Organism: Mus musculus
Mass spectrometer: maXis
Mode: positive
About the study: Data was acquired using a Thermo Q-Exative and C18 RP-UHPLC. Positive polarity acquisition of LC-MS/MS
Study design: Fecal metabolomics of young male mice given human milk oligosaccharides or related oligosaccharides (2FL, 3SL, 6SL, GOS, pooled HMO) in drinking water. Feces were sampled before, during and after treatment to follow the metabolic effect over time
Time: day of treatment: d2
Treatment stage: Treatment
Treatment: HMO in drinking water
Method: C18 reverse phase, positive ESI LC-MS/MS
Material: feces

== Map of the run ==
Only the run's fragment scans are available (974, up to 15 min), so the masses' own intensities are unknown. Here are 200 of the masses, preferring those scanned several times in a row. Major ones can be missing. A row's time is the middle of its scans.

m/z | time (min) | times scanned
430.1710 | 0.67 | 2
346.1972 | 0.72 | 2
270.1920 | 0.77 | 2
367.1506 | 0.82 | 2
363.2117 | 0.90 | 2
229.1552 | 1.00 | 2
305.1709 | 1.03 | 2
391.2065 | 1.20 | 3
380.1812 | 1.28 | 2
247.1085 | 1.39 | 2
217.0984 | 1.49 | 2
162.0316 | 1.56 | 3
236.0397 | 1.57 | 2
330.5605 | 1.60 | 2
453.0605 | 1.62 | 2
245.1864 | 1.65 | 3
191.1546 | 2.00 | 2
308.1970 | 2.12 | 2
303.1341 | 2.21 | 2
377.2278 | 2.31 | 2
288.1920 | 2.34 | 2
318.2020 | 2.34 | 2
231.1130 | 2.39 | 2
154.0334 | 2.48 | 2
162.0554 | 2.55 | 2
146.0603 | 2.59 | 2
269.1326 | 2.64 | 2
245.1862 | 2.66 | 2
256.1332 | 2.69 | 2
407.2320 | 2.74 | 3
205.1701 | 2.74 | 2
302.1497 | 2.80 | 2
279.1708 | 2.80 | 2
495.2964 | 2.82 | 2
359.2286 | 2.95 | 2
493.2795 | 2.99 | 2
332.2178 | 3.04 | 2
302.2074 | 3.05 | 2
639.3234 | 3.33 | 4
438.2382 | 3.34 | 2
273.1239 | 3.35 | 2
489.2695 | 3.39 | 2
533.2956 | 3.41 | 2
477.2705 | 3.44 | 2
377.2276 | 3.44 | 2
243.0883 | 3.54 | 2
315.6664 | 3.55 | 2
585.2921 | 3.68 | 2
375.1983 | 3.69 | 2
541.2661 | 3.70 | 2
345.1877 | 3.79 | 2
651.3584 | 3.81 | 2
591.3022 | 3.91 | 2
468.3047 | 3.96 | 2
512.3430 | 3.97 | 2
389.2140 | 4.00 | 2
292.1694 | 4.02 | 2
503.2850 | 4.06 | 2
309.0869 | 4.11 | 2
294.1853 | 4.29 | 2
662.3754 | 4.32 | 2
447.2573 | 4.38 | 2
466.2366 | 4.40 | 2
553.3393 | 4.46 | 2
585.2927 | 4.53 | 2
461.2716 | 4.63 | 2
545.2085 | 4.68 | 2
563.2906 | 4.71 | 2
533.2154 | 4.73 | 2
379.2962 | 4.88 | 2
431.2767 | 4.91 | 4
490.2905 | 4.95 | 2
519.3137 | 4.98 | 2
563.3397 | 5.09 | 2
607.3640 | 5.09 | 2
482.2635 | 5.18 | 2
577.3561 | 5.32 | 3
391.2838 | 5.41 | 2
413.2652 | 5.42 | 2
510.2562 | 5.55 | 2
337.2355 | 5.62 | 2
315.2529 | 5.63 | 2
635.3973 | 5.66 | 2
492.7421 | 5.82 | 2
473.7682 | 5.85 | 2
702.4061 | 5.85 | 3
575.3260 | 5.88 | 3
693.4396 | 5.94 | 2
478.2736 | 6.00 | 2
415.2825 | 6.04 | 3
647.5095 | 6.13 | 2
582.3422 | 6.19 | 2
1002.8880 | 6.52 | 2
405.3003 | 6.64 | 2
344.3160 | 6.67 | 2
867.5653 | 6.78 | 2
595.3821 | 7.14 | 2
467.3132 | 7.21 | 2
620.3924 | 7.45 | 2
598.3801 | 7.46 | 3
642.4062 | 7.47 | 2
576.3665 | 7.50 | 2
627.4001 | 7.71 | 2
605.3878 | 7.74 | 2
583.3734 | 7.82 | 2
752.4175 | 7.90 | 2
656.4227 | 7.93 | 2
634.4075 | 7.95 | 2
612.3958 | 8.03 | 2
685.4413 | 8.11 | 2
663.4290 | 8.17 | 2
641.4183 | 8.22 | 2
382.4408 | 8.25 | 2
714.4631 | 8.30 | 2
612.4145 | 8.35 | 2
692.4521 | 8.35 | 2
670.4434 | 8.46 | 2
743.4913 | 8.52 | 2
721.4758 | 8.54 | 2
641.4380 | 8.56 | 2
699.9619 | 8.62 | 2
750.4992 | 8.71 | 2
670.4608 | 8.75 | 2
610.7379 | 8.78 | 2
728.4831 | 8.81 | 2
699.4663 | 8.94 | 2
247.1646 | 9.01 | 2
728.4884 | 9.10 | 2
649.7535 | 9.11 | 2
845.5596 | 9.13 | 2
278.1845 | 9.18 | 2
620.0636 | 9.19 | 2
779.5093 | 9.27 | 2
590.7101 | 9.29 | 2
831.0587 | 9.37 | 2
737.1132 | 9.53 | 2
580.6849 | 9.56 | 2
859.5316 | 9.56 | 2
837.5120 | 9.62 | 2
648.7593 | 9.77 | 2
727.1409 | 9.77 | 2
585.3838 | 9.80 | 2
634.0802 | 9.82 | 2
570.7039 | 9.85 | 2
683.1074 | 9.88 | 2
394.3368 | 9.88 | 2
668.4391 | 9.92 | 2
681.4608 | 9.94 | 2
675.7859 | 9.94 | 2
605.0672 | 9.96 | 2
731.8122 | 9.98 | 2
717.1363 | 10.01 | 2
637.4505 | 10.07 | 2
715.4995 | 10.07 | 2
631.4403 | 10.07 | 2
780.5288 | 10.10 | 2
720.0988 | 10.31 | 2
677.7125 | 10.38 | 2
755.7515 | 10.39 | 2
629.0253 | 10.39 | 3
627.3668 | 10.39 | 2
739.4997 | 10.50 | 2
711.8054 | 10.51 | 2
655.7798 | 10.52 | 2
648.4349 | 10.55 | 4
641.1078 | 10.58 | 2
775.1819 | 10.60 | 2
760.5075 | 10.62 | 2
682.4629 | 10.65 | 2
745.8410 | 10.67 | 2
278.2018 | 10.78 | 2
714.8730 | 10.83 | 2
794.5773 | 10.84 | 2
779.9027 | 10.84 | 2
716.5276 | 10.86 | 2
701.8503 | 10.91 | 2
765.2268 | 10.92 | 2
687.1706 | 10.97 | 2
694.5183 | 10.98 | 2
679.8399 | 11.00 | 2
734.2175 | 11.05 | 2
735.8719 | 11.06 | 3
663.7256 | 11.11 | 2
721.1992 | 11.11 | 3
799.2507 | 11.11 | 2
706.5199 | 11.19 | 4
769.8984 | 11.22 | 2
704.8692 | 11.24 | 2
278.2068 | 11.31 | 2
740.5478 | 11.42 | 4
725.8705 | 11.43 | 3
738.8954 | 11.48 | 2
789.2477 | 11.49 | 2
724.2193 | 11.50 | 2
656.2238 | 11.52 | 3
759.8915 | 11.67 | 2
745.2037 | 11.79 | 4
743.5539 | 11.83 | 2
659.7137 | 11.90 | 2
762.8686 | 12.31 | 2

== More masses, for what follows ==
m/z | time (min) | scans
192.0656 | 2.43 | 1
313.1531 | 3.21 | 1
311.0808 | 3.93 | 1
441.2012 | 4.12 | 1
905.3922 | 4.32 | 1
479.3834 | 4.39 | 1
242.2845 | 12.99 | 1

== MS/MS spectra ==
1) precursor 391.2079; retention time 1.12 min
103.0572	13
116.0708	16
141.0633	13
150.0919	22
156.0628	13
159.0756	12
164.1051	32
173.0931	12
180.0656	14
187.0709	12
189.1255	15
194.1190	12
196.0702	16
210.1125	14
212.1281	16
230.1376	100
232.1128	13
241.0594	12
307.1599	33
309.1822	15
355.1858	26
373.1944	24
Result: Losses from the precursor: 2 H2O to 355.1858. Ion C17H31N2O8+, likely [M+H]+ of C17H30N2O8; structure open. Class: Carboxylic acids and derivatives. This scan alone may not settle the call.
Candidates for C17H30N2O8 [M+H]+, with the chance of each:
  CC(C)CC(NCC(=O)C(O)C(O)C(O)CO)C(=O)N1CCCC1C(=O)O (in silico) 0.14
  other 0.86

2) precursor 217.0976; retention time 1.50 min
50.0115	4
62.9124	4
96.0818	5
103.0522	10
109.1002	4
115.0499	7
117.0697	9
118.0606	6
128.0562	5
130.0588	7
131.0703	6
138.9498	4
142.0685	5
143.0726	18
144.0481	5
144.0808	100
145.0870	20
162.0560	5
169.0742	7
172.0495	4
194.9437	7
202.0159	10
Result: Ion C12H13N2O2+, likely [M+H]+ of C12H12N2O2; structure open.

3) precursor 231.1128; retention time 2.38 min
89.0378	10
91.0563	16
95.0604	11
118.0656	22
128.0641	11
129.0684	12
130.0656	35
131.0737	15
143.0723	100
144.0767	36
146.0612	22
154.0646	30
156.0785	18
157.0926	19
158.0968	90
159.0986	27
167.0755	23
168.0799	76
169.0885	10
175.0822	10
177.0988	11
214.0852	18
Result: Tetrahydroharman-3-carboxylic acid, CC1NC(C(=O)O)Cc2c1[nH]c1ccccc21 or a close isomer (C13H14N2O2, [M+H]+). Class: Harmala alkaloids.
Candidates for C13H14N2O2 [M+H]+, with the chance of each:
  Tetrahydroharman-3-carboxylic acid, CC1NC(C(=O)O)Cc2c1[nH]c1ccccc21 0.48
  CC1c2c([nH]c3ccccc23)CNC1C(=O)O 0.04
  other 0.48

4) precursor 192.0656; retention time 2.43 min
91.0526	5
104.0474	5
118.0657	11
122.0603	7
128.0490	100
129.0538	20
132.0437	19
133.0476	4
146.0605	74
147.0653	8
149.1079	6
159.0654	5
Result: Tentative: (2-oxo-2,3-dihydro-1H-indol-3-yl)acetic acid (C10H9NO3, [M+H]+), c12ccccc1N=C(O)C2CC(=O)O, or a close isomer. Ambiguous: 2-oxo-1,2,3,4-tetrahydroquinoline-4-carboxylic acid (O=C1CC(C(=O)O)c2ccccc2N1) fits too. Belongs to Indoles and derivatives.

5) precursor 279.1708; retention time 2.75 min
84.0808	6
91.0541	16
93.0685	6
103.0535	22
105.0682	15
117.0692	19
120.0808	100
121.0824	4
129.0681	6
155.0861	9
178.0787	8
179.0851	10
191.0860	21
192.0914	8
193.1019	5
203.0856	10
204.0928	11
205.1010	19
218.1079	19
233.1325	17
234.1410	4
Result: Tentatively Phenylalanylisoleucine, CCC(C)C(NC(=O)C(N)Cc1ccccc1)C(=O)O or a related isomer (C15H22N2O3, [M+H]+). Class: Carboxylic acids and derivatives.

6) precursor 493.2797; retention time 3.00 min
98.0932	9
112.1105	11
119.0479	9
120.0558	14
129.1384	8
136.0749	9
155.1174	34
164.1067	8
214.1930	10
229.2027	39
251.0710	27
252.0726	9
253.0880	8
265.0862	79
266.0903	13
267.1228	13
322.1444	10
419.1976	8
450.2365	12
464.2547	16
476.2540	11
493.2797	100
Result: Losses from the precursor: NH3 to 476.2540. Tentatively O=C1C2c3cc(ccc3OC2c2ccc(O)cc2)C2CC(O)=NCCCN1CCCCNCCCN2 or a related isomer (C28H36N4O4, [M+H]+).
Candidates for C28H36N4O4 [M+H]+, with the chance of each:
  O=C1C2c3cc(ccc3OC2c2ccc(O)cc2)C2CC(O)=NCCCN1CCCCNCCCN2 0.35
  O=C1CC2NCCCNCCCCN(CCCN1)C(=O)C=Cc1ccc(O)c(c1)Oc1ccc2cc1 0.12
  O=C1CC2NCCCNCCCCN(CCCN1)C(=O)C1c3c(cccc32)OC1c1ccc(O)cc1 0.11
  O=C1CC2NCCCCNCCCN(CCCN1)C(=O)C1c3cc2ccc3OC1c1ccc(O)cc1 0.06
  other 0.36

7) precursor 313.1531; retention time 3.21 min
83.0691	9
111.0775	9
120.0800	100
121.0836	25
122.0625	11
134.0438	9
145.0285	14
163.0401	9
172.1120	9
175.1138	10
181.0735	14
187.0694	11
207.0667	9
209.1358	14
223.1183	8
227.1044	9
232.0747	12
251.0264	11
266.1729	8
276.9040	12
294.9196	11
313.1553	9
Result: Tentatively Phe-Phe, NC(Cc1ccccc1)C(=O)NC(Cc1ccccc1)C(=O)O or a related isomer (C18H20N2O3, [M+H]+). This scan alone may not settle the call.
Candidates for C18H20N2O3 [M+H]+, with the chance of each:
  Phe-Phe, NC(Cc1ccccc1)C(=O)NC(Cc1ccccc1)C(=O)O 0.47
  Cc1ccc(NC(=O)NC(Cc2ccccc2)C(=O)O)cc1C 0.03
  other 0.50

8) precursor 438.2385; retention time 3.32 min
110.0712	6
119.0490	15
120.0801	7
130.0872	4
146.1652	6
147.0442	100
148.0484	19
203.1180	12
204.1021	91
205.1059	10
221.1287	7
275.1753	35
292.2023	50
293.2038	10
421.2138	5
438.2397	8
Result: Formula C25H31N3O4, ion [M+H]+. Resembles Dicoumaroyl Spermidine (O=C(C=Cc1ccc(O)cc1)NCCCCNCCCNC(=O)C=Cc1ccc(O)cc1) but not peak for peak; possibly an isomer. Class: Benzene and substituted derivatives.

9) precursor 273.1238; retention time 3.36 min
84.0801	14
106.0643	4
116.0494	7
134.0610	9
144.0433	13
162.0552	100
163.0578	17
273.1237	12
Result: Ion C15H17N2O3+, likely [M+H]+ of C15H16N2O3; structure open. This scan alone may not settle the call.

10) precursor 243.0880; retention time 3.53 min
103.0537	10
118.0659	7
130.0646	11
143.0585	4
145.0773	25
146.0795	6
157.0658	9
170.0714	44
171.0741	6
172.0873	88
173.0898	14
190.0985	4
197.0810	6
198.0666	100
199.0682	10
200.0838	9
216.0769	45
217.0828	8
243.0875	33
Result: Putatively lumichrome (C12H10N4O2, [M+H]+): Cc1cc2nc3[nH]c(=O)[nH]c(=O)c3nc2cc1C. (Pteridines and derivatives)

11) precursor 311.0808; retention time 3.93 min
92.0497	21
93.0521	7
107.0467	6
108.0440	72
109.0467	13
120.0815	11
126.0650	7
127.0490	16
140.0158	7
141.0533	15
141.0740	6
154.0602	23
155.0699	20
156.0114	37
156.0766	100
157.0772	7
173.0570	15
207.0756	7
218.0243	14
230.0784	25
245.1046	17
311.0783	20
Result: Likely Sulfadimethoxine, COc1cc(NS(=O)(=O)c2ccc(N)cc2)nc(OC)n1 (C12H14N4O4S, [M+H]+). Class: Benzene and substituted derivatives.
Candidates for C12H14N4O4S [M+H]+, with the chance of each:
  Sulfadimethoxine, COc1cc(NS(=O)(=O)c2ccc(N)cc2)nc(OC)n1 0.74
  sulphamoprine, COc1cc(OC)nc(NS(=O)(=O)c2ccc(N)cc2)n1 0.09
  Sulfadoxine, COc1ncnc(NS(=O)(=O)c2ccc(N)cc2)c1OC 0.05
  other 0.12

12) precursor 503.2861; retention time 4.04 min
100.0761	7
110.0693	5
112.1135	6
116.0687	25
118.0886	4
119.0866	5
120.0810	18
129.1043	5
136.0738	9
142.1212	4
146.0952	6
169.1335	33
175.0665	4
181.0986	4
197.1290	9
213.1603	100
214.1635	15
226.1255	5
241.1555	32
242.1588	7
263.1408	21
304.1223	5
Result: Ion C26H39N4O6+, likely [M+H]+ of C26H38N4O6; structure open.

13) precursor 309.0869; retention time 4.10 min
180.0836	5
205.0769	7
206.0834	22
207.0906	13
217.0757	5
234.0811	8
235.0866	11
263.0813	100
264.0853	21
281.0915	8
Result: Losses from the precursor: CH2O2 to 263.0813, C2H2O3 to 235.0866. Likely Flazin, O=C(O)c1cc2c([nH]c3ccccc32)c(-c2ccc(CO)o2)n1 (C17H12N2O4, [M+H]+). Class: Harmala alkaloids.
Candidates for C17H12N2O4 [M+H]+, with the chance of each:
  Flazin, O=C(O)c1cc2c([nH]c3ccccc32)c(-c2ccc(CO)o2)n1 0.80
  other 0.20

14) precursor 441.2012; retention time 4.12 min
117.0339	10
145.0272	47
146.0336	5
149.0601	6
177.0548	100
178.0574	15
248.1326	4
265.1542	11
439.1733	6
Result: Likely Diferuloyl putrescine, COc1cc(C=CC(=O)NCCCCNC(=O)C=Cc2ccc(O)c(OC)c2)ccc1O (C24H28N2O6, [M+H]+). Class: Cinnamic acids and derivatives.
Candidates for C24H28N2O6 [M+H]+, with the chance of each:
  Diferuloyl putrescine, COc1cc(C=CC(=O)NCCCCNC(=O)C=Cc2ccc(O)c(OC)c2)ccc1O 0.81
  other 0.19

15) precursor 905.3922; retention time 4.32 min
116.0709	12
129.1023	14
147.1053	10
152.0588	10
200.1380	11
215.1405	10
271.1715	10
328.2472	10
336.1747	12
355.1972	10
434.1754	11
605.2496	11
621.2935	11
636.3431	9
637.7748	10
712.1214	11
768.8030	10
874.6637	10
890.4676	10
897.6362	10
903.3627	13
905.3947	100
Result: [M+Na]+ of C49H54N8O8; best candidate, uncertain: Velpatasvir, COCC1CC(c2ncc(-c3ccc4c(c3)COc3cc5c(ccc6nc(C7CCC(C)N7C(=O)C(NC(=O)OC)C(C)C)[nH]c65)cc3-4)[nH]2)N(C(=O)C(NC(=O)OC)c2ccccc2)C1. Class: Naphthopyrans. This scan alone may not settle the call.
Candidates for C49H54N8O8 [M+Na]+, with the chance of each:
  Velpatasvir, COCC1CC(c2ncc(-c3ccc4c(c3)COc3cc5c(ccc6nc(C7CCC(C)N7C(=O)C(NC(=O)OC)C(C)C)[nH]c65)cc3-4)[nH]2)N(C(=O)C(NC(=O)OC)c2ccccc2)C1 0.67
  COCC1CC(c2ncc(-c3ccc4c(c3)COc3cc5c(ccc6[nH]c(C7CC(C)CN7C(=O)C(NC(=O)OC)C(C)C)nc65)cc3-4)[nH]2)N(C(=O)C(NC(=O)OC)c2ccccc2)C1 0.04
  other 0.29

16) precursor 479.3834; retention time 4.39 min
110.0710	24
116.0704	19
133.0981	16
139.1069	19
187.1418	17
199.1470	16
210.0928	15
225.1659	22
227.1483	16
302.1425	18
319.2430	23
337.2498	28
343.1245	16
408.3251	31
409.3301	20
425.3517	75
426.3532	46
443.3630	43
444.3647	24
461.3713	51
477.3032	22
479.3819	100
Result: Losses from the precursor: H2O to 461.3713, 2 H2O to 443.3630, 3 H2O to 425.3517. Tentatively Putrescine-CA, CC(CCC(=O)NCCCCN)C1CCC2C3C(O)CC4CC(O)CCC4(C)C3CC(O)C12C or a related isomer (C28H50N2O4, [M+H]+).

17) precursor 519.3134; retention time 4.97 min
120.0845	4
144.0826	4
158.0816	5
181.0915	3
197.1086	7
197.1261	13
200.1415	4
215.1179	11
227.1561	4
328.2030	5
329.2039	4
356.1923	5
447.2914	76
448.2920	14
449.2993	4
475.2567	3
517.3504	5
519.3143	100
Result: Ion C24H48NaO10+, likely [M+Na]+ of C24H48O10; structure open. Class: Carboxylic acids and derivatives. This scan alone may not settle the call.
Candidates for C24H48O10 [M+Na]+, with the chance of each:
  CC(O)COC(C)COC(C)COC(C)COC(C)COC(C)COC(C)COCCC(=O)O 0.16
  CC(O)COC(C)COC(C)COC(C)COC(C)COC(C)COC(C)COC(C)C(=O)O (in silico) 0.03
  other 0.81

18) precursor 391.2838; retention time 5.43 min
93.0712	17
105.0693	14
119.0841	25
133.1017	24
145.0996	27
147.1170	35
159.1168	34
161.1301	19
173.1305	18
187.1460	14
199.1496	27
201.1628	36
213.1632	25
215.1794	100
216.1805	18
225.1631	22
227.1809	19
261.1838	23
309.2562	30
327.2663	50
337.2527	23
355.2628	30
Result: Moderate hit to 12-Ketolithocholic acid, CC(CCC(=O)O)C1CCC2C3CCC4CC(O)CCC4(C)C3CC(=O)C12C; C24H38O4 as [M+H]+. The formula is firmer than the structure. Compound class: Lipids and lipid-like molecules / Steroids and steroid derivatives.

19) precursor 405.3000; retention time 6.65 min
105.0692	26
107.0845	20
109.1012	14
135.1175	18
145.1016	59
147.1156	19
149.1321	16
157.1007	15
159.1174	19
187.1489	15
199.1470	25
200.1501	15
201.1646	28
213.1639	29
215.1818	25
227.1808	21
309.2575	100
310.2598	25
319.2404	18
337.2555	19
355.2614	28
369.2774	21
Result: [M+H]+ of C25H40O4. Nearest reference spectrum methyl (3alpha)-3-hydroxy-12-oxocholan-24-oate, COC(=O)CCC(C)C1CCC2C3CCC4CC(O)CCC4(C)C3CC(=O)C12C; the fit is partial, so an isomer is as likely. (Steroids and steroid derivatives)

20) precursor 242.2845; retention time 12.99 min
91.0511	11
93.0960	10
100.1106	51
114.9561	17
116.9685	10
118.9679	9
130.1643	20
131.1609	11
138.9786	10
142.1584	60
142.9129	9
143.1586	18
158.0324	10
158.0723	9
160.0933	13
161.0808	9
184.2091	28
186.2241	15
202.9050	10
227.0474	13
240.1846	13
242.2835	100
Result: [M]+ of C16H36N; best candidate, uncertain: Tetrabutylammonium, CCCC[N+](CCCC)(CCCC)CCCC.

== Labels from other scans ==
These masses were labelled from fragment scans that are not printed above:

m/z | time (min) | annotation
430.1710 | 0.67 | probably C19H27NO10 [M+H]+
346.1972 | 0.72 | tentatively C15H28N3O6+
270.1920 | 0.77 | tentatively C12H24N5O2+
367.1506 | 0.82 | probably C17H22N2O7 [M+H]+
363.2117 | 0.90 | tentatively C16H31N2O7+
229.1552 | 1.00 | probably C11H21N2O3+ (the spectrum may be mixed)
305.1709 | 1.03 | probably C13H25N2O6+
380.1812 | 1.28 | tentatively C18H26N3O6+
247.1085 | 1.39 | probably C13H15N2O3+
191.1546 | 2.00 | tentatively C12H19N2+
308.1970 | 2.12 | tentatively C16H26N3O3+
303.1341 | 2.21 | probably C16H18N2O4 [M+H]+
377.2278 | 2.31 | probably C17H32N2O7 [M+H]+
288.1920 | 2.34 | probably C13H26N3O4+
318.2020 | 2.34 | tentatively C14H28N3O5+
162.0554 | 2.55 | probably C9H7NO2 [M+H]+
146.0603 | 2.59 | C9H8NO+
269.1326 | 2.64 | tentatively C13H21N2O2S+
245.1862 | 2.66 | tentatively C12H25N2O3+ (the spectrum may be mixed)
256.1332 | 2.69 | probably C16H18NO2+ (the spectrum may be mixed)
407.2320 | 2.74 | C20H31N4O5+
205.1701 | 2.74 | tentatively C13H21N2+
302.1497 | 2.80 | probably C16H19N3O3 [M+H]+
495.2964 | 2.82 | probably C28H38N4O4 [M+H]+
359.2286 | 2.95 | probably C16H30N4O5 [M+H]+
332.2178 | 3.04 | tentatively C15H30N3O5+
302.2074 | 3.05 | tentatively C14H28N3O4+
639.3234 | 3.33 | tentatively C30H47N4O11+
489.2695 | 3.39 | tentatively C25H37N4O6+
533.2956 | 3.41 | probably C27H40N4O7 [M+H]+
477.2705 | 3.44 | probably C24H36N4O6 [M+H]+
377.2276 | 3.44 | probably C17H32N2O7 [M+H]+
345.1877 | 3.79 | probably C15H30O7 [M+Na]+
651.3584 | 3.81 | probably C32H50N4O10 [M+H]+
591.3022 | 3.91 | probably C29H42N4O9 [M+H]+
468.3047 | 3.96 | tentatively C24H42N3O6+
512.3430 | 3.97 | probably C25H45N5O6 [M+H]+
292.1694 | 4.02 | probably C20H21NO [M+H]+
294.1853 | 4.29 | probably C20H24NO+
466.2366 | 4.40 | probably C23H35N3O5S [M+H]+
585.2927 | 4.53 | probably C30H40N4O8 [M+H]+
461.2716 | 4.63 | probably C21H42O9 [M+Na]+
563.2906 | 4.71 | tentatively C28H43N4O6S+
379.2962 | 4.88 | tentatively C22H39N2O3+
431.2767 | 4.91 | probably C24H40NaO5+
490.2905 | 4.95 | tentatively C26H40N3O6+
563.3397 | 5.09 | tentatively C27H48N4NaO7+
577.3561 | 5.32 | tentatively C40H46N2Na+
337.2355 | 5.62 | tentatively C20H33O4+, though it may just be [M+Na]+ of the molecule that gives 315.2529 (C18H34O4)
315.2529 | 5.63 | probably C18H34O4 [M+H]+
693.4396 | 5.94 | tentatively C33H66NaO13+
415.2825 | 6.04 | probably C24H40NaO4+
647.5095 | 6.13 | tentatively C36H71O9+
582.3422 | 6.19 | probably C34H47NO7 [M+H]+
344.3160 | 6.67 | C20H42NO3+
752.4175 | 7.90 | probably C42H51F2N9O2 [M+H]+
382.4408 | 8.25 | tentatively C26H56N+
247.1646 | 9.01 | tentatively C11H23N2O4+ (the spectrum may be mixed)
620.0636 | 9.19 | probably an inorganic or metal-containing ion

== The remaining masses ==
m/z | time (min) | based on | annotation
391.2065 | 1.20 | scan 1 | probably C17H30N2O8 [M+H]+
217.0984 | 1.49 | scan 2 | probably C12H12N2O2 [M+H]+
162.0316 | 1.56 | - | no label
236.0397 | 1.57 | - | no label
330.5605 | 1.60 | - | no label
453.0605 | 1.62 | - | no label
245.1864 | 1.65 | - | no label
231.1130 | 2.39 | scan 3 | Tetrahydroharman-3-carboxylic acid or an isomer, C13H14N2O2 [M+H]+
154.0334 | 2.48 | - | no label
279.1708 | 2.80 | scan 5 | tentatively Phenylalanylisoleucine or an isomer, C15H22N2O3 [M+H]+
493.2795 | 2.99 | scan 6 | tentatively O=C1C2c3cc(ccc3OC2c2ccc(O)cc2)C2CC(O)=NCCCN1CCCCNCCCN2 or an isomer, C28H36N4O4 [M+H]+
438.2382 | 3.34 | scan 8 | tentatively Dicoumaroyl Spermidine or an isomer, C25H31N3O4 [M+H]+
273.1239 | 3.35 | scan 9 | probably C15H16N2O3 [M+H]+
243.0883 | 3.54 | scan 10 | putatively lumichrome, C12H10N4O2 [M+H]+
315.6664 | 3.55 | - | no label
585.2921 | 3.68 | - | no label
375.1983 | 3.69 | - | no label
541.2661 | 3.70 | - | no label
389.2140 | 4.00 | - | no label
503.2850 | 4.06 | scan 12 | probably C26H38N4O6 [M+H]+
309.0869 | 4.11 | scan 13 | likely Flazin, C17H12N2O4 [M+H]+
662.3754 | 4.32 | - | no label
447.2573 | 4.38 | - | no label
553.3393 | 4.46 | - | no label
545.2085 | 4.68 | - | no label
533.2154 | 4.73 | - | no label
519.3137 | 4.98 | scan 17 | probably C24H48O10 [M+Na]+
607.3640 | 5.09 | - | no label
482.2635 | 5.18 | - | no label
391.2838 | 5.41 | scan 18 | tentatively 12-Ketolithocholic acid or an isomer, C24H38O4 [M+H]+
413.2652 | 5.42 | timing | probably [M+Na]+ of the molecule that gives 391.2838 (tentatively 12-Ketolithocholic acid or an isomer)
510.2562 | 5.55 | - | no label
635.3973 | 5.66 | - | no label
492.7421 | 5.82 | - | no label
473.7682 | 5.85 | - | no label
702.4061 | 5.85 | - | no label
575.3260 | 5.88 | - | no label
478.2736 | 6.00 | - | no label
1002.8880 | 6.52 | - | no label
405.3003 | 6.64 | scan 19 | tentatively methyl (3alpha)-3-hydroxy-12-oxocholan-24-oate or an isomer, C25H40O4 [M+H]+
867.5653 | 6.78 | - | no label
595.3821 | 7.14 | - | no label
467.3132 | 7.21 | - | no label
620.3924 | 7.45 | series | probably a PEG-type polymer or detergent, in a series 44.026 Da apart in neutral mass
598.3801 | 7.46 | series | probably a PEG-type polymer or detergent, in a series 44.026 Da apart in neutral mass
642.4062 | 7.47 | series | probably a PEG-type polymer or detergent, in a series 44.026 Da apart in neutral mass
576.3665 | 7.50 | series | probably a PEG-type polymer or detergent, in a series 44.026 Da apart in neutral mass
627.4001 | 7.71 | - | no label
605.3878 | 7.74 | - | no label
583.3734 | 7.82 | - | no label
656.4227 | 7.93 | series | probably a PEG-type polymer or detergent, in a series 44.026 Da apart in neutral mass
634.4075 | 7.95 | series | probably a PEG-type polymer or detergent, in a series 44.026 Da apart in neutral mass
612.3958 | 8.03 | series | probably a PEG-type polymer or detergent, in a series 44.026 Da apart in neutral mass
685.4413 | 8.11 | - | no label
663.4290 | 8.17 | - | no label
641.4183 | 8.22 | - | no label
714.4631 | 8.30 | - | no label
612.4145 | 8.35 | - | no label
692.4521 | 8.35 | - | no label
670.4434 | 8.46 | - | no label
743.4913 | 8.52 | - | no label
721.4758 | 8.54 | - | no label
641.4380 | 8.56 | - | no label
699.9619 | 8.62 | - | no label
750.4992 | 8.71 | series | probably a PEG-type polymer or detergent, in a series 44.026 Da apart in neutral mass
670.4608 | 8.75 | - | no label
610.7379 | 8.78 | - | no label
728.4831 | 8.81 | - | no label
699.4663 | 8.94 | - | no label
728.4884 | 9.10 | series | probably a PEG-type polymer or detergent, in a series 44.026 Da apart in neutral mass
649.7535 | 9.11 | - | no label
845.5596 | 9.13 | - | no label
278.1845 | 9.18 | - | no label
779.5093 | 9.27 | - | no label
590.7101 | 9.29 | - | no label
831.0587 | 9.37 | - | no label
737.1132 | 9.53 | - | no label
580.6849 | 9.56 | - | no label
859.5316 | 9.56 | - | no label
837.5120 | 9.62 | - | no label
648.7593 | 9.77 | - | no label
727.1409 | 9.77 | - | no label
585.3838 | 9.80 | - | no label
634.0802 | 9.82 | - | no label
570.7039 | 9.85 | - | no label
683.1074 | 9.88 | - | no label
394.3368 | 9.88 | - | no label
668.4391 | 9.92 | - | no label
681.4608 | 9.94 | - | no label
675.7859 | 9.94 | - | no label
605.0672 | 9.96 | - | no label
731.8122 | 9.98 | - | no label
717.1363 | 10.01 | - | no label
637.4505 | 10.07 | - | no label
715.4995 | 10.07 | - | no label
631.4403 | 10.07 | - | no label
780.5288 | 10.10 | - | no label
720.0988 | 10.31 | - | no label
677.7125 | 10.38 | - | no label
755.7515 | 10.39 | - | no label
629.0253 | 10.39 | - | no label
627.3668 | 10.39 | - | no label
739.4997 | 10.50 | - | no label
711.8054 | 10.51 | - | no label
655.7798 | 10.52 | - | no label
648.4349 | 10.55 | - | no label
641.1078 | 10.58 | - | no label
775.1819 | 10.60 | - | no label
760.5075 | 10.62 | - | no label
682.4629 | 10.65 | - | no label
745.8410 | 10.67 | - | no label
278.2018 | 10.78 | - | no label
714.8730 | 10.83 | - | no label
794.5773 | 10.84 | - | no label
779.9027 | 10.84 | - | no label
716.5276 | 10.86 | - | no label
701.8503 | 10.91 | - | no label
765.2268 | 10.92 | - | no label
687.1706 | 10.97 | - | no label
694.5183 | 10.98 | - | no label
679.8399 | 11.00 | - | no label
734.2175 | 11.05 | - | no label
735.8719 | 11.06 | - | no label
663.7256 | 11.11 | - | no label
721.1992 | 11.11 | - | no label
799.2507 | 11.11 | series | probably a PEG-type polymer or detergent, in a series 44.026 Da apart in neutral mass
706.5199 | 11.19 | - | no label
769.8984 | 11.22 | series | probably a PEG-type polymer or detergent, in a series 44.026 Da apart in neutral mass
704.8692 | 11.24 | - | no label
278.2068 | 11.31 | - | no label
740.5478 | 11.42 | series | probably a PEG-type polymer or detergent, in a series 44.026 Da apart in neutral mass
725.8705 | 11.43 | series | probably a PEG-type polymer or detergent, in a series 44.026 Da apart in neutral mass
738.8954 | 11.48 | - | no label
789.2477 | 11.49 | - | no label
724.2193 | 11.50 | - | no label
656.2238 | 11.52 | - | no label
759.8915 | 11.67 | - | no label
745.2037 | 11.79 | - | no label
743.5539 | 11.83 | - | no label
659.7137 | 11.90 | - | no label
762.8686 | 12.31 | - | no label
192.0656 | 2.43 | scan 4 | tentatively (2-oxo-2,3-dihydro-1H-indol-3-yl)acetic acid or an isomer, C10H9NO3 [M+H]+
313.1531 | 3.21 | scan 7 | tentatively Phe-Phe or an isomer, C18H20N2O3 [M+H]+
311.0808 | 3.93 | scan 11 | likely Sulfadimethoxine, C12H14N4O4S [M+H]+, often an added standard
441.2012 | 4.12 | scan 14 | likely Diferuloyl putrescine, C24H28N2O6 [M+H]+
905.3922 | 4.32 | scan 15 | tentatively Velpatasvir, C49H54N8O8 [M+Na]+
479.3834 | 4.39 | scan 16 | tentatively Putrescine-CA or an isomer, C28H50N2O4 [M+H]+
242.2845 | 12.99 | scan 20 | tentatively Tetrabutylammonium, C16H36N [M]+, usually a lab contaminant

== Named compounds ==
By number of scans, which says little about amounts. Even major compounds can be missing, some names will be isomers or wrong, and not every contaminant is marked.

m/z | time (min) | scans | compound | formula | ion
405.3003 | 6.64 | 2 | tentatively methyl (3alpha)-3-hydroxy-12-oxocholan-24-oate or an isomer | C25H40O4 | [M+H]+
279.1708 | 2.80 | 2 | tentatively Phenylalanylisoleucine or an isomer | C15H22N2O3 | [M+H]+
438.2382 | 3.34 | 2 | tentatively Dicoumaroyl Spermidine or an isomer | C25H31N3O4 | [M+H]+
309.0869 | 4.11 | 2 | likely Flazin | C17H12N2O4 | [M+H]+
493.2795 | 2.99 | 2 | tentatively O=C1C2c3cc(ccc3OC2c2ccc(O)cc2)C2CC(O)=NCCCN1CCCCNCCCN2 or an isomer | C28H36N4O4 | [M+H]+
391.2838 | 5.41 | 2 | tentatively 12-Ketolithocholic acid or an isomer | C24H38O4 | [M+H]+
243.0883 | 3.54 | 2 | putatively lumichrome | C12H10N4O2 | [M+H]+
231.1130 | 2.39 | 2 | Tetrahydroharman-3-carboxylic acid or an isomer | C13H14N2O2 | [M+H]+
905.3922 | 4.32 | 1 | tentatively Velpatasvir | C49H54N8O8 | [M+Na]+
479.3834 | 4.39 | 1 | tentatively Putrescine-CA or an isomer | C28H50N2O4 | [M+H]+
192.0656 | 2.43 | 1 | tentatively (2-oxo-2,3-dihydro-1H-indol-3-yl)acetic acid or an isomer | C10H9NO3 | [M+H]+
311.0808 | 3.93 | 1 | likely Sulfadimethoxine, often an added standard | C12H14N4O4S | [M+H]+
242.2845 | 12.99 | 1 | tentatively Tetrabutylammonium, usually a lab contaminant | C16H36N | [M]+
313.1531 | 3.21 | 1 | tentatively Phe-Phe or an isomer | C18H20N2O3 | [M+H]+
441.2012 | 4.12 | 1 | likely Diferuloyl putrescine | C24H28N2O6 | [M+H]+